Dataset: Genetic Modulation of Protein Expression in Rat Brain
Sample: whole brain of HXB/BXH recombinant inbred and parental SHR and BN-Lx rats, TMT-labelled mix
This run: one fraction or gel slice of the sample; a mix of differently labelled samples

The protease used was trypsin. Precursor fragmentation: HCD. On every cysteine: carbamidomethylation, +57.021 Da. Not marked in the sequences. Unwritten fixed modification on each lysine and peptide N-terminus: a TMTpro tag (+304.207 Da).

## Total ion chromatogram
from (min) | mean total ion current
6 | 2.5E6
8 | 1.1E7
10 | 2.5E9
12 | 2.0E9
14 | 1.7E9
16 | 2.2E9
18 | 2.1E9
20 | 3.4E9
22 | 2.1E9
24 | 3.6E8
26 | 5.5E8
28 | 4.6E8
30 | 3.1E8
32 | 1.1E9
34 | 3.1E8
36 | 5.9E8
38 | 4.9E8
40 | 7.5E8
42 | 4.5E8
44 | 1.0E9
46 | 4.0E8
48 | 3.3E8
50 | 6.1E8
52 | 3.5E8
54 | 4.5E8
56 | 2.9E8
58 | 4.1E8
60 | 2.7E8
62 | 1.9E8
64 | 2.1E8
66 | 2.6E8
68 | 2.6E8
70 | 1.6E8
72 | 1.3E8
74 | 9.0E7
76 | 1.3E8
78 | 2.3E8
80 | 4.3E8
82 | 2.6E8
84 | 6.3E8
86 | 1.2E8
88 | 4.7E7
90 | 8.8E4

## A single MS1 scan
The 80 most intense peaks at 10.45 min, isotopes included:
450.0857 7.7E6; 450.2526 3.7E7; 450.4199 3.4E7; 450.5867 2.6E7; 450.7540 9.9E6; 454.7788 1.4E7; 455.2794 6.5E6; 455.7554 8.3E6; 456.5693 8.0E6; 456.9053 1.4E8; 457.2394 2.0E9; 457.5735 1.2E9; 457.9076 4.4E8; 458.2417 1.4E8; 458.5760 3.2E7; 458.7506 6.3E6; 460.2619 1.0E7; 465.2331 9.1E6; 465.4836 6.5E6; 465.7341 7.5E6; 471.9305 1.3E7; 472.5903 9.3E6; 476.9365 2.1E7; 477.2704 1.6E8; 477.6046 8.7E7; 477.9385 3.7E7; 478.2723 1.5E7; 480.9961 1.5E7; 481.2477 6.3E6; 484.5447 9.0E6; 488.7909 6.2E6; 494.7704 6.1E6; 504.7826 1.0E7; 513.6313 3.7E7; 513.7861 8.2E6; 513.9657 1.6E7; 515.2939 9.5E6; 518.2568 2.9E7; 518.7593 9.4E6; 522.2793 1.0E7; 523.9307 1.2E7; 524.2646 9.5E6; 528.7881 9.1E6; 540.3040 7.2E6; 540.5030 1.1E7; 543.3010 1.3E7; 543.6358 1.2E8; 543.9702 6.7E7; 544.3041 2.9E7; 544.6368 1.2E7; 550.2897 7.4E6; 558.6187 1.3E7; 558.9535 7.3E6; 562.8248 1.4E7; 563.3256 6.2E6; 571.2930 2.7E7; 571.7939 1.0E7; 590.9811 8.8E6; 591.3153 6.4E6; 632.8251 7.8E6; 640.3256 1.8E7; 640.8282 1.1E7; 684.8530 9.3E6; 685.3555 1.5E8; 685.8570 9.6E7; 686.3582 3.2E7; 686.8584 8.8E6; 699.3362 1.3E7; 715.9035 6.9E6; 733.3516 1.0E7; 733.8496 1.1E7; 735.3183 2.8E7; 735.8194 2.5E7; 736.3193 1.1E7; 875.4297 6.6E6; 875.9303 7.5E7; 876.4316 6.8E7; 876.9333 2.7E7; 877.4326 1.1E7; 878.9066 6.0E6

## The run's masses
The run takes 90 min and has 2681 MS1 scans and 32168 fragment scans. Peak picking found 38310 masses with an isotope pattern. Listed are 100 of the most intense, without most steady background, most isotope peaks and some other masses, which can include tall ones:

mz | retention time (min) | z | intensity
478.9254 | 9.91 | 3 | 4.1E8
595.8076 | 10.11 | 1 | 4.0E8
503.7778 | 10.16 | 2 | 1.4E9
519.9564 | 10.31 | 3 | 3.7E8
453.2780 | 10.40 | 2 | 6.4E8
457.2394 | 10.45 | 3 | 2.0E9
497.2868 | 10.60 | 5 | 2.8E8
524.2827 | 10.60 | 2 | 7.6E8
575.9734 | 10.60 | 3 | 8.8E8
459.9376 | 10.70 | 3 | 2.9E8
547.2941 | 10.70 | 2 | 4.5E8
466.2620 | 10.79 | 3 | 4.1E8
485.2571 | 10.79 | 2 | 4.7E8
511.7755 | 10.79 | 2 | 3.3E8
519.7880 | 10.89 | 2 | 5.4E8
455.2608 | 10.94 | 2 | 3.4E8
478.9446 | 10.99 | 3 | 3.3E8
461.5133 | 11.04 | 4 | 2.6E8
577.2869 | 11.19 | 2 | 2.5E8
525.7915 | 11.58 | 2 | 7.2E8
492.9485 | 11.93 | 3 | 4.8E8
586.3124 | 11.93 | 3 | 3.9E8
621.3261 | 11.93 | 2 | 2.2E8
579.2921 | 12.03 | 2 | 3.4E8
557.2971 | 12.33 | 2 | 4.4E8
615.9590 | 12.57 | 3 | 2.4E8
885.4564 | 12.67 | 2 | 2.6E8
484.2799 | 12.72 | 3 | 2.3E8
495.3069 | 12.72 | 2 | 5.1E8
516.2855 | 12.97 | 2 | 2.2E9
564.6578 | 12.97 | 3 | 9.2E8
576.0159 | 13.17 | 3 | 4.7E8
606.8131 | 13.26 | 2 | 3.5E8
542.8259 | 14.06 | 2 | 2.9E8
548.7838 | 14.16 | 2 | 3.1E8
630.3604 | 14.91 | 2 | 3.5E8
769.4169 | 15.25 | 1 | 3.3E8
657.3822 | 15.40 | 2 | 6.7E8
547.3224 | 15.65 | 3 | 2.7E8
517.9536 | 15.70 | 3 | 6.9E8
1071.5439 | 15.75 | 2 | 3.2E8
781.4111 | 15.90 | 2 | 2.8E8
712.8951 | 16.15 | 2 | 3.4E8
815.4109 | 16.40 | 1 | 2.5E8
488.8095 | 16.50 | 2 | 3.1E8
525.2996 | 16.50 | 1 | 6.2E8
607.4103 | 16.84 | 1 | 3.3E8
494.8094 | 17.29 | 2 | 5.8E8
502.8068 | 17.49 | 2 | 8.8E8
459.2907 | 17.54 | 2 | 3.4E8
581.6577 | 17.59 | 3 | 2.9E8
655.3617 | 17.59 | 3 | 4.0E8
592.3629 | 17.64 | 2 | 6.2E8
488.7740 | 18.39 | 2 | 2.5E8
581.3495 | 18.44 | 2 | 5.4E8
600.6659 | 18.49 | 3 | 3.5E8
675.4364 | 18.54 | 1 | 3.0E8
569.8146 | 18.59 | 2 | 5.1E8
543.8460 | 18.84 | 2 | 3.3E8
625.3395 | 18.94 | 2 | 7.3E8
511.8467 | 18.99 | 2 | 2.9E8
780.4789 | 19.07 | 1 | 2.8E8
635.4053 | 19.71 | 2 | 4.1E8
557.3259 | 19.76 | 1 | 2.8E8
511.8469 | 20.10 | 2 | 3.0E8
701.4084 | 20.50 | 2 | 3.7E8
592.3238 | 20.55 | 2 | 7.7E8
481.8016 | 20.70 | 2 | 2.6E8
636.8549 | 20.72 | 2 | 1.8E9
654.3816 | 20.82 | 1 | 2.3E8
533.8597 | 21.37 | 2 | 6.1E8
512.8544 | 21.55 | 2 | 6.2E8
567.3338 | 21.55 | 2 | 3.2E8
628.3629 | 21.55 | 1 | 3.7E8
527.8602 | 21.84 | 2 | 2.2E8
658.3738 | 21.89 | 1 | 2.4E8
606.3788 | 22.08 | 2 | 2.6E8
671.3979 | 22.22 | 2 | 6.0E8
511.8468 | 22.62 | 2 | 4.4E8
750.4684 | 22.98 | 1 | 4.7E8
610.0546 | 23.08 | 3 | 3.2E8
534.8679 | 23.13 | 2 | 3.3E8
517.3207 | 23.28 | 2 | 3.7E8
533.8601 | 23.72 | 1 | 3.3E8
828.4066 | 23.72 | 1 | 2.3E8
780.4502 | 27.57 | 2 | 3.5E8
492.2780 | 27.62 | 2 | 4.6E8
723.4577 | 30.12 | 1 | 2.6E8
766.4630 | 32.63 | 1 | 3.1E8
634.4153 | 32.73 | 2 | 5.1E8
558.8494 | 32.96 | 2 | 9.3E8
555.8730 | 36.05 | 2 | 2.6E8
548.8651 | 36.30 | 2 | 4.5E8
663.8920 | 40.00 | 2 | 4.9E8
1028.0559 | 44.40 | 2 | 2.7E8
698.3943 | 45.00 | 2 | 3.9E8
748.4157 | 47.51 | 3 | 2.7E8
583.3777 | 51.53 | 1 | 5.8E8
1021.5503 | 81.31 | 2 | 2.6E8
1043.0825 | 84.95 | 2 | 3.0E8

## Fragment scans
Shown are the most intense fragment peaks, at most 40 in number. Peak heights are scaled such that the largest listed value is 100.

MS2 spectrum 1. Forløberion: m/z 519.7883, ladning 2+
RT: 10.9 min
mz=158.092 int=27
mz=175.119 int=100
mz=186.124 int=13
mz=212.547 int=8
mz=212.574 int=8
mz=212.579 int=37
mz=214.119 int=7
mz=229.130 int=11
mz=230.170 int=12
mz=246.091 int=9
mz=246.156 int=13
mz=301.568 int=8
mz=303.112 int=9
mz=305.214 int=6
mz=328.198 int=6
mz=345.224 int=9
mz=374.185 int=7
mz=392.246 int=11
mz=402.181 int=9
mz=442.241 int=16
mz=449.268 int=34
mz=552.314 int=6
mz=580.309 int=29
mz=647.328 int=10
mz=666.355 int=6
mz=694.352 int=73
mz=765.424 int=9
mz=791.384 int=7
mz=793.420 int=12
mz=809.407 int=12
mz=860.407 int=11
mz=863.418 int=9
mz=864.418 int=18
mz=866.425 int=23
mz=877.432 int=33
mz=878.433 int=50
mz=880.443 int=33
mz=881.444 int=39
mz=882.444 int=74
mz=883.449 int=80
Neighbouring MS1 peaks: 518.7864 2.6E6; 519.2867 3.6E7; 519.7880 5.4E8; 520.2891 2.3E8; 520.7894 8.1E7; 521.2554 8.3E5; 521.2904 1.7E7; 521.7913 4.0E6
Annotated peaks:
y1-NH3 158.09
y1 175.12
y2-NH3 229.13
y2 246.16
int(GMN) 303.11
intact tag 305.21
y3-NH3 328.20
y3 345.22
b1 392.25
int(GMNV) 402.18
y4-NH3 442.24
b2 449.27
a3 552.31
b3 580.31
y6 647.33
a4 666.36
b4 694.35
a5 765.42
b5 793.42
Possible identities:
1. SGMNVAR | 98%
Source protein: Pyruvate kinase PKM (Pkm, P11980)

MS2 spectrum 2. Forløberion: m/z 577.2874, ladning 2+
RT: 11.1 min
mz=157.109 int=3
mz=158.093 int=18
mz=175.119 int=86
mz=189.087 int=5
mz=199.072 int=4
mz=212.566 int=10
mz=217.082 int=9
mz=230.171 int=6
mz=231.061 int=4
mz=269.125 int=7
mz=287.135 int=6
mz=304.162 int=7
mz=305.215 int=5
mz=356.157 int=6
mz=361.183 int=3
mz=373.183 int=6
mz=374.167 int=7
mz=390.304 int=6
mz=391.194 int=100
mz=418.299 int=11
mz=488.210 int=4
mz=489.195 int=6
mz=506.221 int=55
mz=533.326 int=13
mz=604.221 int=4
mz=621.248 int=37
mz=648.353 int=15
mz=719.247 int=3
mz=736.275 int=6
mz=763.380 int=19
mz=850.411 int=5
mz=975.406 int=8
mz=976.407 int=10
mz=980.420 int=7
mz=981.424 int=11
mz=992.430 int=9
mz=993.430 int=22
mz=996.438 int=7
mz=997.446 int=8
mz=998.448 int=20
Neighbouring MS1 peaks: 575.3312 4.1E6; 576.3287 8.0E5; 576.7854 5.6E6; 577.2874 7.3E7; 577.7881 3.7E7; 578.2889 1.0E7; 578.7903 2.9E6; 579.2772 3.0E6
Annotated peaks:
y1-H2O 157.11
y1-NH3 158.09
y1 175.12
int(SE-CO) 189.09
int(SE-H2O) 199.07
int(SE) 217.08
int(DD) 231.06
y2-NH3 287.14
y2 304.16
intact tag 305.22
y3-H2O 373.18
y3-NH3 374.17
a1 390.30
y3 391.19
b1 418.30
y4-H2O 488.21
y4-NH3 489.20
y4 506.22
b2 533.33
y5-NH3 604.22
y5 621.25
b3 648.35
y6-NH3 719.25
y6 736.28
b4 763.38
b5 850.41
Possible identities:
1. LDDDSER | 70%
2. IDDDSER | 30%
Source protein: Cullin-associated NEDD8-dissociated protein 1 (Cand1, P97536) (or a close relative)

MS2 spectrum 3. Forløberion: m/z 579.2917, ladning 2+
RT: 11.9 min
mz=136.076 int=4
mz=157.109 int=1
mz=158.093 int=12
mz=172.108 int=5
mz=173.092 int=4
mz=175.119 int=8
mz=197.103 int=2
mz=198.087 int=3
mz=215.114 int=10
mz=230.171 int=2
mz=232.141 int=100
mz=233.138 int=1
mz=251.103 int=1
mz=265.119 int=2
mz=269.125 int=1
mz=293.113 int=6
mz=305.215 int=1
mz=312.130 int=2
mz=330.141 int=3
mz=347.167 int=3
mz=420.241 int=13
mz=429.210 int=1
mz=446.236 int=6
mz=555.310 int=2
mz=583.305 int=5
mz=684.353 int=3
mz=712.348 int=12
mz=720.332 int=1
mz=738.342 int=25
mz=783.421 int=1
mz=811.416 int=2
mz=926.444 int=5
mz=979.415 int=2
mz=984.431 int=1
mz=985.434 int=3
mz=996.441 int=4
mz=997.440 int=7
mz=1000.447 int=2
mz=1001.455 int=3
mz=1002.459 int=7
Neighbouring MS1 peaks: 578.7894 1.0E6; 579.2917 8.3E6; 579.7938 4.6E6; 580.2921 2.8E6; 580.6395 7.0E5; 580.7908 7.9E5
Annotated peaks:
imm Y 136.08
y1-H2O 157.11
y1-NH3 158.09
y1 175.12
y2-NH3 215.11
y2 232.14
int(YE-CO) 265.12
int(YE) 293.11
intact tag 305.22
y3-NH3 330.14
y3 347.17
b1 420.24
y4-NH3 429.21
y4 446.24
a2 555.31
b2 583.31
a3 684.35
b3 712.35
y6-H2O 720.33
y6 738.34
a4 783.42
b4 811.42
b5 926.44
Possible identities:
1. DYEVDGR | 99%
Source protein: Disks large homolog 2 (Dlg2, Q63622) (or a close relative)

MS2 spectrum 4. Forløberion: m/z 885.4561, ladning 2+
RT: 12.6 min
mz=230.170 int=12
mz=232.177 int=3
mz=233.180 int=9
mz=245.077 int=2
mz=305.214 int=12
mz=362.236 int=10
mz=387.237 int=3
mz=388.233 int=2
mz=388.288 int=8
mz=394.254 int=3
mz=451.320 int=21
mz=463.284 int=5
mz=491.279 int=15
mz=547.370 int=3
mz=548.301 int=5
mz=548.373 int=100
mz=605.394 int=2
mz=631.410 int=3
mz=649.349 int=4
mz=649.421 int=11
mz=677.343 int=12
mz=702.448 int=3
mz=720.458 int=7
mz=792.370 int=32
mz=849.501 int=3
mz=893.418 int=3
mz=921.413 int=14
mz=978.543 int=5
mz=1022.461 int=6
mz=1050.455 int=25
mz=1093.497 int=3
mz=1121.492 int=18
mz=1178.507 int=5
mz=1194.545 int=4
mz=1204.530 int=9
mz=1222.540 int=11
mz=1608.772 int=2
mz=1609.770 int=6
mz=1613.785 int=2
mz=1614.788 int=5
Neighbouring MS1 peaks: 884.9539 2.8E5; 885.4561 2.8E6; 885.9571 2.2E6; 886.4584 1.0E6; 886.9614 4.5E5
Annotated peaks:
int(ED) 245.08
intact tag 305.21
b1 362.24
y1 451.32
a2 463.28
b2 491.28
b3 548.30
y2 548.37
y3-H2O 631.41
a4 649.35
y3 649.42
b4 677.34
y4-H2O 702.45
y4 720.46
b5 792.37
y5 849.50
a6 893.42
b6 921.41
y6 978.54
a7 1022.46
b7 1050.46
a8 1093.50
b8 1121.49
a9 1194.55
b9-H2O 1204.53
b9 1222.54
Possible identities:
1. GEGEDEEATPK | 99%
Source protein: Reticulon (Rtn1, M0R608)

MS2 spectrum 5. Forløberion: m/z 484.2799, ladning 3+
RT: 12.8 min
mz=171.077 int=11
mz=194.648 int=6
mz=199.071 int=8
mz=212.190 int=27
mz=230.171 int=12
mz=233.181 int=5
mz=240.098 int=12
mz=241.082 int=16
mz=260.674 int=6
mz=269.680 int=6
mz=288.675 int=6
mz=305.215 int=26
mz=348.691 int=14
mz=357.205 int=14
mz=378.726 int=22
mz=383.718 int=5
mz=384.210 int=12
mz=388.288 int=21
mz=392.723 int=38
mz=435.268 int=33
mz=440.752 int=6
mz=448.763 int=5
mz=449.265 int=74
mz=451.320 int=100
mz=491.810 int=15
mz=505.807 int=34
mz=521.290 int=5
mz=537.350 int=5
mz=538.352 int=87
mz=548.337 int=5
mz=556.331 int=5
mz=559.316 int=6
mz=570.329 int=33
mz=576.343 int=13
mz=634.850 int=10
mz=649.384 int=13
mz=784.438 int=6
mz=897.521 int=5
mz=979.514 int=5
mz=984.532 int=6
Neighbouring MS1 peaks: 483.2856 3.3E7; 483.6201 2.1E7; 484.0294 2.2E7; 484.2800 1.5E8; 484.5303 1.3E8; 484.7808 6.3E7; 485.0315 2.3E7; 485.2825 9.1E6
Annotated peaks:
y2-H2O++ 260.67
y2++ 269.68
b2++ 288.68
intact tag 305.22
b3-NH3++ 348.69
b3++ 357.21
b4-H2O++ 383.72
b4-NH3++ 384.21
b4++ 392.72
y1 451.32
y2 538.35
b2-NH3 559.32
b2 576.34
y3-H2O 649.38
b4 784.44
Possible identities:
1. RDHAESK | 98%
Source protein: Interphotoreceptor matrix proteoglycan 1 (Impg1, Q9ET62)

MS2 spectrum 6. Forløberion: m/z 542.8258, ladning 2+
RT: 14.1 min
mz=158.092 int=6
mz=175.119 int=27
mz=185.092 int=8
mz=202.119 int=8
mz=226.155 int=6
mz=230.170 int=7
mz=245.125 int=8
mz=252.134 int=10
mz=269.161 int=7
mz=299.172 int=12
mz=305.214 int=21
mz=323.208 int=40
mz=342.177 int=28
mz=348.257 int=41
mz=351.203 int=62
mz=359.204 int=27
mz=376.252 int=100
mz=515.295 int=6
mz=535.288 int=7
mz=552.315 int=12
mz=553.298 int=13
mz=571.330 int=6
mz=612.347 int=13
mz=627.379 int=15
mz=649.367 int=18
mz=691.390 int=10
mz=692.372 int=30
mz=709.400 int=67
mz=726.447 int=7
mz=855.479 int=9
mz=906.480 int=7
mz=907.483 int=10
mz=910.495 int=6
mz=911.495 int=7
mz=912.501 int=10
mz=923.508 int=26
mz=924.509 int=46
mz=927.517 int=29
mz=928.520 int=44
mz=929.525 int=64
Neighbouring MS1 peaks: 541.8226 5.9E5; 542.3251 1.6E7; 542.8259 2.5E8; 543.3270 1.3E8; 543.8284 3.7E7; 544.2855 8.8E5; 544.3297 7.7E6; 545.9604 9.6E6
Annotated peaks:
y1-NH3 158.09
y1 175.12
int(PS) 185.09
y2-NH3 245.13
int(PPG) 252.13
intact tag 305.21
y3-NH3 342.18
a1 348.26
int(PPGV) 351.20
y3 359.20
b1 376.25
y5 515.30
int(PPGVPS) 535.29
y6 612.35
b4 627.38
y7-H2O 691.39
y7-NH3 692.37
y7 709.40
b5 726.45
Possible identities:
1. APPGVPSR | 99%
Source protein: Dynamin-1 (Dnm1, P21575)

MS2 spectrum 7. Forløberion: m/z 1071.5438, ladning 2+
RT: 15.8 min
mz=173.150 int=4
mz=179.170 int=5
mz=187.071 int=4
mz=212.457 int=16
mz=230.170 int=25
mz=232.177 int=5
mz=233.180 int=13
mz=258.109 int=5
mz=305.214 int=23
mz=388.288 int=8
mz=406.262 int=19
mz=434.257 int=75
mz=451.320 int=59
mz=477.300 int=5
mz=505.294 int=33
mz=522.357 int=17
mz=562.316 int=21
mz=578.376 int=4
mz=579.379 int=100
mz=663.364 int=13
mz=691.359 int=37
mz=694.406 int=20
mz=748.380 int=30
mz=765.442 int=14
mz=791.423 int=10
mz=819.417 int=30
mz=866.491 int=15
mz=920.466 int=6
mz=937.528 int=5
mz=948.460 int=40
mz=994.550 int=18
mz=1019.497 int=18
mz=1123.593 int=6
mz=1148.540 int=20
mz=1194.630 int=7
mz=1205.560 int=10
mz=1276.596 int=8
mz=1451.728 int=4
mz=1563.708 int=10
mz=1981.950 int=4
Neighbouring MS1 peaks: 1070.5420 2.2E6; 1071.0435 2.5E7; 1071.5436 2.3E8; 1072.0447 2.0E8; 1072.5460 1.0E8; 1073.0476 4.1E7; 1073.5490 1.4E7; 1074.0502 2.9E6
Annotated peaks:
int(GE) 187.07
int(AGE) 258.11
intact tag 305.21
a1 406.26
b1 434.26
y1 451.32
a2 477.30
b2 505.29
y2 522.36
b3 562.32
y3 579.38
a4 663.36
b4 691.36
y4 694.41
b5 748.38
y5 765.44
a6 791.42
b6 819.42
y6 866.49
a7 920.47
y7 937.53
b7 948.46
y8 994.55
b8 1019.50
y9 1123.59
b9 1148.54
y10 1194.63
b10 1205.56
b11 1276.60
y13 1451.73
b14 1563.71
Possible identities:
1. EAGEGAEAEGATADGAK | 99%
Source protein: Myristoylated alanine-rich C-kinase substrate (Marcks, P30009)

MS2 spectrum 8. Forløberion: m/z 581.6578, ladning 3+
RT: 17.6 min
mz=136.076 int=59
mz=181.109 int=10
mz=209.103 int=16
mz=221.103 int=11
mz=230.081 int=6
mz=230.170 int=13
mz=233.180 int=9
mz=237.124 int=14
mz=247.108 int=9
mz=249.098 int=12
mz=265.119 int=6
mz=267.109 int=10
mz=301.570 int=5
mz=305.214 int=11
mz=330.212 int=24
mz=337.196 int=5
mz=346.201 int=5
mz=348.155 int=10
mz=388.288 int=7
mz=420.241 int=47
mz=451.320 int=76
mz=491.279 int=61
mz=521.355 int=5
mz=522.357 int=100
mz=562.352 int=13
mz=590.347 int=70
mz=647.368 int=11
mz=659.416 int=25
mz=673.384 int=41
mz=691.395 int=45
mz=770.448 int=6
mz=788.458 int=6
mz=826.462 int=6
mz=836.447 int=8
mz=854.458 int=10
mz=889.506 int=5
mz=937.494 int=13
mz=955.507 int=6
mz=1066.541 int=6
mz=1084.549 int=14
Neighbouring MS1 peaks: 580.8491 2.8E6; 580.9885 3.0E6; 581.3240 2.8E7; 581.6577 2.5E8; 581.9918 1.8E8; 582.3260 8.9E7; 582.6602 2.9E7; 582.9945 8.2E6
Annotated peaks:
imm Y 136.08
int(HA-CO) 181.11
int(HA) 209.10
int(TY-CO) 237.12
int(TY-H2O) 247.11
int(EH-H2O) 249.10
int(TY) 265.12
int(EH) 267.11
intact tag 305.21
y3++ 330.21
b1 420.24
y1 451.32
b2 491.28
y2 522.36
a3 562.35
b3 590.35
y3 659.42
b4-H2O 673.38
b4 691.40
y4-H2O 770.45
y4 788.46
a5 826.46
b5-H2O 836.45
b5 854.46
y5 889.51
b6-H2O 937.49
b6 955.51
b7-H2O 1066.54
b7 1084.55
Possible identities:
1. DAVTYTEHAK | 99%
Source protein: Histone H4 (H4c2, P62804)

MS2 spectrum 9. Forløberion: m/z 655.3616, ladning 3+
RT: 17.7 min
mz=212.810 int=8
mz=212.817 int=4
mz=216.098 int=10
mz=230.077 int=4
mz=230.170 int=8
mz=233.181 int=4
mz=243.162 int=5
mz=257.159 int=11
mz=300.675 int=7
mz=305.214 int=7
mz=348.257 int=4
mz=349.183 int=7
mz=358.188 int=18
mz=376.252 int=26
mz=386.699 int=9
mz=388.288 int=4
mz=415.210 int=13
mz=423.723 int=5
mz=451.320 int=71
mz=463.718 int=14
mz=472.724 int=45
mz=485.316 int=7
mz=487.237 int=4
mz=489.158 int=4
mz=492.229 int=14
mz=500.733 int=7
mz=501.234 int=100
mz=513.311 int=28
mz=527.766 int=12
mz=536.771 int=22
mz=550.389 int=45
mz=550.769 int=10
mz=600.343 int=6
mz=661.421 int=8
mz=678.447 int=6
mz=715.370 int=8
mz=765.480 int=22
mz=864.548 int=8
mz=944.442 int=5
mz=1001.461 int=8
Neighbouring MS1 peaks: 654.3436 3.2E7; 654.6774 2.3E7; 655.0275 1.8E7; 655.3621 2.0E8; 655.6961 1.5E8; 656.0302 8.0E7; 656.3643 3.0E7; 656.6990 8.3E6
Annotated peaks:
int(SQ) 216.10
int(DGG) 230.08
b2++ 257.16
b3++ 300.68
intact tag 305.21
a1 348.26
b4-H2O++ 349.18
b4++ 358.19
b1 376.25
b5++ 386.70
b6++ 415.21
y1 451.32
b7-H2O++ 463.72
b7++ 472.72
a2 485.32
b8-H2O++ 492.23
b8++ 501.23
b2 513.31
y2 550.39
b9++ 550.77
b3 600.34
y3-NH3 661.42
y3 678.45
b4 715.37
y4 765.48
y5 864.55
b7 944.44
b8 1001.46
Possible identities:
1. AHSDGGDGVVSQVK | 99%
Source protein: Contactin-1 (Cntn1, Q63198)

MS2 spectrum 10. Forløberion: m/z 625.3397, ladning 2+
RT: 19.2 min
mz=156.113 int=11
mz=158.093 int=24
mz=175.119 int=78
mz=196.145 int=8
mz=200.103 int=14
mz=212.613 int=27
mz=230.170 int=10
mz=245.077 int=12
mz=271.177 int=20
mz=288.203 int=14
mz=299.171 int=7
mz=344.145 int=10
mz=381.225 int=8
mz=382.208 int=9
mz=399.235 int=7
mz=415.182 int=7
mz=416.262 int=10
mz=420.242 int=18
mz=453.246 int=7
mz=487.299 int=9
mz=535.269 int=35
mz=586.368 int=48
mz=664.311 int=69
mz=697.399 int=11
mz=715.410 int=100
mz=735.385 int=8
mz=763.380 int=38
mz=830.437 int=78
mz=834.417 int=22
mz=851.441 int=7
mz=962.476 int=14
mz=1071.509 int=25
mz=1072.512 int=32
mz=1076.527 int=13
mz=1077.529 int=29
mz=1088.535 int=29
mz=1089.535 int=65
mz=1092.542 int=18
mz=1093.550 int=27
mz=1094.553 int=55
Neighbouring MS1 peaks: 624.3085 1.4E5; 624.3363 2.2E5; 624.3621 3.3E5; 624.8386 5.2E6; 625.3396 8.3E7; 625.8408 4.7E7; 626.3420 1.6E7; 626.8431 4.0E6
Annotated peaks:
y1-NH3 158.09
y1 175.12
int(AQ) 200.10
int(DE) 245.08
y2-NH3 271.18
y2 288.20
int(VAQ) 299.17
int(DEV) 344.15
y3-NH3 399.24
int(DEVA) 415.18
y3 416.26
b1 420.24
y4 487.30
b2 535.27
y5 586.37
b3 664.31
y6-H2O 697.40
y6 715.41
a4 735.39
b4 763.38
y7 830.44
b5 834.42
b6 962.48
Possible identities:
1. DDEVAQLR | 99%
Source protein: L-lactate dehydrogenase B chain (Ldhb, P42123)

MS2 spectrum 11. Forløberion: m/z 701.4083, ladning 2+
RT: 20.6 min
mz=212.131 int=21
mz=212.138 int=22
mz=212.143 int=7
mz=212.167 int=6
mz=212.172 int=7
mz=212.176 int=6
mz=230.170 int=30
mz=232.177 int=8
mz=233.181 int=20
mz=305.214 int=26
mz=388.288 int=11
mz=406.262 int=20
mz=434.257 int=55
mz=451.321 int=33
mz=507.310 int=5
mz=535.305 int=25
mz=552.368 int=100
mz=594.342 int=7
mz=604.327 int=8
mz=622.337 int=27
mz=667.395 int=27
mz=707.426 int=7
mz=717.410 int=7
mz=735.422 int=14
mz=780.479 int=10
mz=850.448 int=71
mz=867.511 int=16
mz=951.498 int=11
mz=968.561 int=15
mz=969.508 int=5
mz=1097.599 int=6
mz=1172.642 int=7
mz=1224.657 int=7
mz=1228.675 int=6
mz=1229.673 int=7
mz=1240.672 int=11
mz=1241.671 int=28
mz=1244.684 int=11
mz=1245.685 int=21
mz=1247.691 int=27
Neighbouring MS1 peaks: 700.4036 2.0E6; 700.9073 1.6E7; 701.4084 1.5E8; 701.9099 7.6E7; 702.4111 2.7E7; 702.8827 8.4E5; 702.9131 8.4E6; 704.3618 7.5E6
Annotated peaks:
intact tag 305.21
a1 406.26
b1 434.26
y1 451.32
a2 507.31
b2 535.31
y2 552.37
a3 594.34
b3-H2O 604.33
b3 622.34
y3 667.40
a4 707.43
b4-H2O 717.41
b4 735.42
y4 780.48
b5 850.45
y5 867.51
b6 951.50
y6 968.56
Possible identities:
1. ETSLDTK | 99%
Source protein: Glial fibrillary acidic protein (Gfap, P47819)

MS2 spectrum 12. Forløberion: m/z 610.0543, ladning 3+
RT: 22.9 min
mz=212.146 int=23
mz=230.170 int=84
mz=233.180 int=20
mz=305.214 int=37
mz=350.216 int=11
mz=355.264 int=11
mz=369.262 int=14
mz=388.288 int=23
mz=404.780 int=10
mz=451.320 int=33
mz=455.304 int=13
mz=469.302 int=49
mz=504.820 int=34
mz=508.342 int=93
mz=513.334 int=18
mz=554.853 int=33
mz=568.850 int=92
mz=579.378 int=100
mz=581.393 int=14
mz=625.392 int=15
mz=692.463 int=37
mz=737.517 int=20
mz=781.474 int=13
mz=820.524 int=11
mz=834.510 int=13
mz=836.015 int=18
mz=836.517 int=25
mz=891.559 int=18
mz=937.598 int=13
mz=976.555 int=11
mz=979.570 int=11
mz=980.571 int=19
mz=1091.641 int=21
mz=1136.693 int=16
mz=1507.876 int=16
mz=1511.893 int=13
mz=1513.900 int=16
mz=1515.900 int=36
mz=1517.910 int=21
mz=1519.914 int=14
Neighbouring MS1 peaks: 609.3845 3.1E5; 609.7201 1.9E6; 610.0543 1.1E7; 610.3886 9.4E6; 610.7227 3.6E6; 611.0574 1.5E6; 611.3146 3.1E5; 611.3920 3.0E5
Annotated peaks:
intact tag 305.21
b1++ 369.26
b2++ 404.78
y1 451.32
b3++ 469.30
b4++ 504.82
y2 508.34
b5++ 568.85
y3 579.38
b6++ 625.39
y4 692.46
b1 737.52
y5 820.52
y6 891.56
b3 937.60
y8 1091.64
b5 1136.69
Possible identities:
1. KAEAQIAGK | 99%
Source protein: Aspartate aminotransferase, mitochondrial (Got2, P00507)

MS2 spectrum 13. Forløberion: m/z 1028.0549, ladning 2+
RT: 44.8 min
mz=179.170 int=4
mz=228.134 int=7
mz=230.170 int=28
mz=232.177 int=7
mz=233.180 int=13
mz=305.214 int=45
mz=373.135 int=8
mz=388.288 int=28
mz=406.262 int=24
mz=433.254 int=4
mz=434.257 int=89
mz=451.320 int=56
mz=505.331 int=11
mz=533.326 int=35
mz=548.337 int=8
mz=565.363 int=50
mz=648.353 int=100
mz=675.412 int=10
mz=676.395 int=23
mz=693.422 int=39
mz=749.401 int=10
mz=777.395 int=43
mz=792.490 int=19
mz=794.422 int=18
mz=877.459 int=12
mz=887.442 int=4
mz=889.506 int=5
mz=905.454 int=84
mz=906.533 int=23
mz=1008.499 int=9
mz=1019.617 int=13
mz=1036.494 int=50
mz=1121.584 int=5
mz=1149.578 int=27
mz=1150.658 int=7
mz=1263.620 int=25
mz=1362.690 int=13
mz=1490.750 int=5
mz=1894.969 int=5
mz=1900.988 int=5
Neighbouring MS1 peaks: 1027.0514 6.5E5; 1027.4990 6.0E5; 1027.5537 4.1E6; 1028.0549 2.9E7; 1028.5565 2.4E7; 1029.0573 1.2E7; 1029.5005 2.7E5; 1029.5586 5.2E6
Annotated peaks:
int(LN) 228.13
intact tag 305.21
int(DEQ) 373.14
a1 406.26
b1 434.26
y1 451.32
a2 505.33
b2 533.33
y2-NH3 548.34
y2 565.36
b3 648.35
y3-H2O 675.41
y3-NH3 676.40
y3 693.42
a4 749.40
b4 777.40
y4 792.49
a5 877.46
b5-H2O 887.44
y5-NH3 889.51
b5 905.45
y5 906.53
a6 1008.50
y6 1019.62
b6 1036.49
a7 1121.58
b7 1149.58
y7 1150.66
b8 1263.62
b9 1362.69
b10 1490.75
Possible identities:
1. EVDEQMLNVQNK | 99%
Source protein: Tubulin beta-2A chain (Tubb2a, P85108) (or a close relative)

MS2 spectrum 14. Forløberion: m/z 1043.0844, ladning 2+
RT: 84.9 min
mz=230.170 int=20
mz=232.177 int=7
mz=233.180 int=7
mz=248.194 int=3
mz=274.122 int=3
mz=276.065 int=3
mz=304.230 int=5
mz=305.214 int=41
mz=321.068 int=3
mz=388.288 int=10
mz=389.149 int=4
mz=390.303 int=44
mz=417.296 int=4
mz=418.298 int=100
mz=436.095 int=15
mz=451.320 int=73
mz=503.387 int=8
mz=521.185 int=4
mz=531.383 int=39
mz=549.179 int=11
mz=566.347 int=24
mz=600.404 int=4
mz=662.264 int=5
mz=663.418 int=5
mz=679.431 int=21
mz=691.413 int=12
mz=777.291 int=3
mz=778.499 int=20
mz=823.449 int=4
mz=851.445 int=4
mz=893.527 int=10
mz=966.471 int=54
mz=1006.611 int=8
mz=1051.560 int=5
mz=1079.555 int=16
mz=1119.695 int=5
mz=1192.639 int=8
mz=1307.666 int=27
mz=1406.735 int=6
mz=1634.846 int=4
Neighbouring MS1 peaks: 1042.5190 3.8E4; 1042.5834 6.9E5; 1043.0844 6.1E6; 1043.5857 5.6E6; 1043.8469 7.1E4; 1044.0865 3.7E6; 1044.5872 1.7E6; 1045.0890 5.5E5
Annotated peaks:
int(IC) 274.12
int(CD) 276.07
intact tag 305.21
int(CC) 321.07
int(CDI) 389.15
a1 390.30
b1 418.30
int(CCD) 436.10
y1 451.32
a2 503.39
b2 531.38
int(ICCD) 549.18
y2 566.35
a3 663.42
y3 679.43
b3 691.41
y4 778.50
a4 823.45
b4 851.45
y5 893.53
b5 966.47
y6 1006.61
a6 1051.56
b6 1079.56
y7 1119.70
b7 1192.64
b8 1307.67
b9 1406.74
b11 1634.85
Possible identities:
1. LICCDILDVLDK | 99%
Source protein: 14-3-3 protein epsilon (Ywhae, P62260)

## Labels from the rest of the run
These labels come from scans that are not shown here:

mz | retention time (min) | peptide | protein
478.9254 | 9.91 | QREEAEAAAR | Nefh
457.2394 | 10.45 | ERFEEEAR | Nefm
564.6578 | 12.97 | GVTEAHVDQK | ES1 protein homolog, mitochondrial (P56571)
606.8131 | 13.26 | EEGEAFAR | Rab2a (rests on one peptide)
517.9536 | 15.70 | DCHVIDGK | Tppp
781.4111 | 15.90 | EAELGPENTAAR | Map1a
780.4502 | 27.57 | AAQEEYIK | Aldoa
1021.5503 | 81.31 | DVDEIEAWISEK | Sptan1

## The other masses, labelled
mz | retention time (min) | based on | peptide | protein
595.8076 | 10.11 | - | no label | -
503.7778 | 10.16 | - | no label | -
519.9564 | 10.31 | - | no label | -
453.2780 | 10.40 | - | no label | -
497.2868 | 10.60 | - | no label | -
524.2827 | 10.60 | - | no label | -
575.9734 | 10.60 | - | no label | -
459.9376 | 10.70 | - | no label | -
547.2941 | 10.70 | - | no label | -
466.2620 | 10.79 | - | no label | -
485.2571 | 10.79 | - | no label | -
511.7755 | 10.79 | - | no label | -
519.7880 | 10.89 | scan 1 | SGMNVAR | Pkm
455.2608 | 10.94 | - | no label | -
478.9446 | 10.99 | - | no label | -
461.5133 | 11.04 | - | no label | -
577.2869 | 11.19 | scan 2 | LDDDSER (I or L uncertain) | Cand1 (or a close relative)
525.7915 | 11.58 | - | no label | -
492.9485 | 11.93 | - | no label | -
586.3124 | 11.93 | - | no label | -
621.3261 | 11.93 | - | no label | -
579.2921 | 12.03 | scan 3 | DYEVDGR | Dlg2 (or a close relative)
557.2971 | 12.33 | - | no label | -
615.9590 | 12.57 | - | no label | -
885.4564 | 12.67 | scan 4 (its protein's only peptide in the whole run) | GEGEDEEATPK | Rtn1 (rests on one peptide)
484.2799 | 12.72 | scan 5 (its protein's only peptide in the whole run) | RDHAESK | Impg1 (rests on one peptide)
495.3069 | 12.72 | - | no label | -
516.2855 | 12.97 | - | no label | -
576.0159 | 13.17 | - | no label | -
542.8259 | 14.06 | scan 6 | APPGVPSR | Dnm1
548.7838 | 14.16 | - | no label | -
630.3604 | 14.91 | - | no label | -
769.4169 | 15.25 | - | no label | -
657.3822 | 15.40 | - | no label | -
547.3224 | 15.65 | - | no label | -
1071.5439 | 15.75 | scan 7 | EAGEGAEAEGATADGAK | Marcks
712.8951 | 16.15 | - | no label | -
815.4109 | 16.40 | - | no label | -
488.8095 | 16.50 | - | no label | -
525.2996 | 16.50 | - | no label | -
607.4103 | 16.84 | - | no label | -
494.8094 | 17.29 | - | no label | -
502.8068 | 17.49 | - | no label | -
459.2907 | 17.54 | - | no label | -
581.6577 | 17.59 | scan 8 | DAVTYTEHAK | H4c2
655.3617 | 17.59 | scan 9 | AHSDGGDGVVSQVK | Cntn1
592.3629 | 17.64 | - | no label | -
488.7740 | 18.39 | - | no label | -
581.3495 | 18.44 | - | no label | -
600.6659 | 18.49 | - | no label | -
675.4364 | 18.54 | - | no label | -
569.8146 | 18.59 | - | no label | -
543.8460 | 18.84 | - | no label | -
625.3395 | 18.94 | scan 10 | DDEVAQLR | Ldhb
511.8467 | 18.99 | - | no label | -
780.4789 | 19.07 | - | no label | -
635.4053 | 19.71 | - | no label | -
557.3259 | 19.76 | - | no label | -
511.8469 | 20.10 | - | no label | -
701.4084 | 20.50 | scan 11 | ETSLDTK | Gfap
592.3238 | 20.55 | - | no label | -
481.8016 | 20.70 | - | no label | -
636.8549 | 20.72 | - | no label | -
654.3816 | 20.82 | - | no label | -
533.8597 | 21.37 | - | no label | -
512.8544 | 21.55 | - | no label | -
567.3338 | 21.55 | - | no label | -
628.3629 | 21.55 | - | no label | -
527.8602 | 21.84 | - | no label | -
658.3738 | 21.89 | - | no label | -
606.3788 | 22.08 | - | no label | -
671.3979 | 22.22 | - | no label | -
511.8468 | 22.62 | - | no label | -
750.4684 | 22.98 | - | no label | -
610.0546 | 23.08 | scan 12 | KAEAQIAGK | Got2
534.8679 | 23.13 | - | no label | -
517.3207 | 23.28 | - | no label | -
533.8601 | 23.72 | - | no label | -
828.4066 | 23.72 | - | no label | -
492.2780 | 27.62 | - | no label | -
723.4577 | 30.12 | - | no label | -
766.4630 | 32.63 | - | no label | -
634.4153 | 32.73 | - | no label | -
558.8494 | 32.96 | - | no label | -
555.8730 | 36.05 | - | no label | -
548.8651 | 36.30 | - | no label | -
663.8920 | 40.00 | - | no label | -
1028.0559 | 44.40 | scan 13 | EVDEQMLNVQNK | Tubb2a (or a close relative)
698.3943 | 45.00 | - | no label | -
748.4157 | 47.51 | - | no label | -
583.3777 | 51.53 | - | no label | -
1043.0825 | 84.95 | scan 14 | LICCDILDVLDK | Ywhae

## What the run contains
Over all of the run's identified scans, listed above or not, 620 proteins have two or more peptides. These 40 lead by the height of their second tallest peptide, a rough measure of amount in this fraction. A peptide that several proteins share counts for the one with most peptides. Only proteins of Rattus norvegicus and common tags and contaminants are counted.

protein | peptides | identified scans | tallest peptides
Spectrin alpha chain, non-erythrocytic 1 (Sptan1, P16086) | 17 | 40 | 2.6E8 1.5E8 1.1E8
Spectrin beta chain (Sptbn1, A6JQC5) | 19 | 34 | 1.9E8 1.5E8 4.6E7
Dynamin-1 (Dnm1, P21575) | 8 | 15 | 2.9E8 1.3E8 3.1E7
14-3-3 protein epsilon (Ywhae, P62260) | 6 | 37 | 3.0E8 1.1E8 4.3E6
Clathrin heavy chain 1 (Cltc, P11442) | 12 | 30 | 1.1E8 1.1E8 1.0E8
Albumin (Alb, P02770) | 10 | 15 | 1.8E8 8.4E7 4.8E6
Neurofilament medium polypeptide (Nefm, P12839) | 8 | 14 | 2.0E9 8.2E7 3.1E7
Neurochondrin (Ncdn, O35095) | 2 | 5 | 1.1E8 7.8E7
Heterogeneous nuclear ribonucleoprotein U-like 2 (Hnrnpul2, D4ABT8) | 6 | 9 | 1.3E8 6.4E7 6.9E6
Contactin-1 (Cntn1, Q63198) | 8 | 22 | 4.0E8 5.9E7 2.3E7
Rabphilin-3A (Rph3a, P47709) | 3 | 5 | 1.0E8 5.9E7 8.6E5
Aspartate aminotransferase, mitochondrial (Got2, P00507) | 6 | 22 | 3.2E8 5.7E7 3.8E6
Guanine nucleotide-binding protein G(o) subunit alpha (Gnao1, P59215) | 3 | 7 | 6.9E7 5.7E7 4.3E5
Glycogen phosphorylase, brain form (Pygb, P53534) | 7 | 11 | 7.1E7 5.5E7 1.3E6
Microtubule-associated protein 2 (Map2, P15146) | 11 | 27 | 1.9E8 5.2E7 4.4E7
Tubulin polymerization-promoting protein (Tppp, D3ZQL7) | 4 | 9 | 6.9E8 5.2E7 2.0E7
Inositol 1,4,5-trisphosphate-gated calcium channel ITPR1 (Itpr1, P29994) | 5 | 11 | 7.8E7 4.8E7 6.0E6
Coronin (Coro1c, A6J220) | 3 | 8 | 1.6E8 4.6E7 2.3E7
Sodium/potassium-transporting ATPase subunit alpha-2 (Atp1a2, P06686) | 6 | 10 | 1.1E8 4.5E7 5.0E6
Fructose-bisphosphate aldolase C (Aldoc, P09117) | 5 | 9 | 1.0E8 3.8E7 4.5E6
Pyruvate kinase PKM (Pkm, P11980) | 4 | 14 | 5.4E8 3.6E7 9.9E6
Spectrin beta chain (LOC314251, A6HCB4) | 3 | 6 | 4.9E7 3.6E7 1.6E6
Cullin-associated NEDD8-dissociated protein 1 (Cand1, P97536) | 4 | 8 | 2.5E8 3.5E7 1.3E7
Heat shock protein HSP 90-alpha (Hsp90aa1, P82995) | 6 | 17 | 3.7E7 3.4E7 1.9E7
Glyceraldehyde-3-phosphate dehydrogenase (Gapdh, P04797) | 5 | 14 | 4.4E7 3.2E7 1.7E7
Myosin-9 (Myh9, Q62812) | 6 | 11 | 4.3E7 3.2E7 3.2E7
Heterogeneous nuclear ribonucleoproteins A2/B1 (Hnrnpa2b1, A7VJC2) | 2 | 2 | 1.7E8 2.9E7
Stathmin (Stmn1, P13668) | 2 | 4 | 3.6E7 2.6E7
Myosin-10 (Myh10, Q9JLT0) | 10 | 21 | 6.9E7 2.5E7 1.8E7
Dihydropyrimidinase-related protein 5 (Dpysl5, Q9JHU0) | 3 | 9 | 2.6E7 2.5E7 2.3E6
Hexokinase-1 (Hk1, P05708) | 5 | 11 | 6.2E7 2.4E7 6.0E6
Tubulin beta-2A chain (Tubb2a, P85108) (or a close relative) | 4 | 64 | 2.7E8 2.3E7 2.8E6
Cytochrome c oxidase subunit 6B1 (Cox6b1, A6JA04) | 3 | 10 | 7.3E7 2.3E7 1.1E6
Septin-7 (Septin7, Q9WVC0) | 3 | 5 | 1.5E8 2.3E7 7.3E5
Alpha-actinin-4 (Actn4, Q9QXQ0) | 2 | 3 | 2.4E7 2.1E7
Non-selective voltage-gated ion channel VDAC1 (Vdac1, Q9Z2L0) | 5 | 23 | 5.0E7 2.0E7 1.1E7
AP-2 complex subunit mu (Ap2m1, P84092) | 3 | 7 | 5.3E7 2.0E7 1.2E7
Synaptotagmin-1 (Syt1, P21707) (or a close relative) | 4 | 4 | 1.3E8 2.0E7 1.2E6
Nucleoprotein TPR (Tpr, F1MA98) | 3 | 3 | 2.7E7 2.0E7 1.1E5
Synapsin-1 (Syn1, P09951) | 4 | 25 | 1.4E8 1.9E7 4.9E6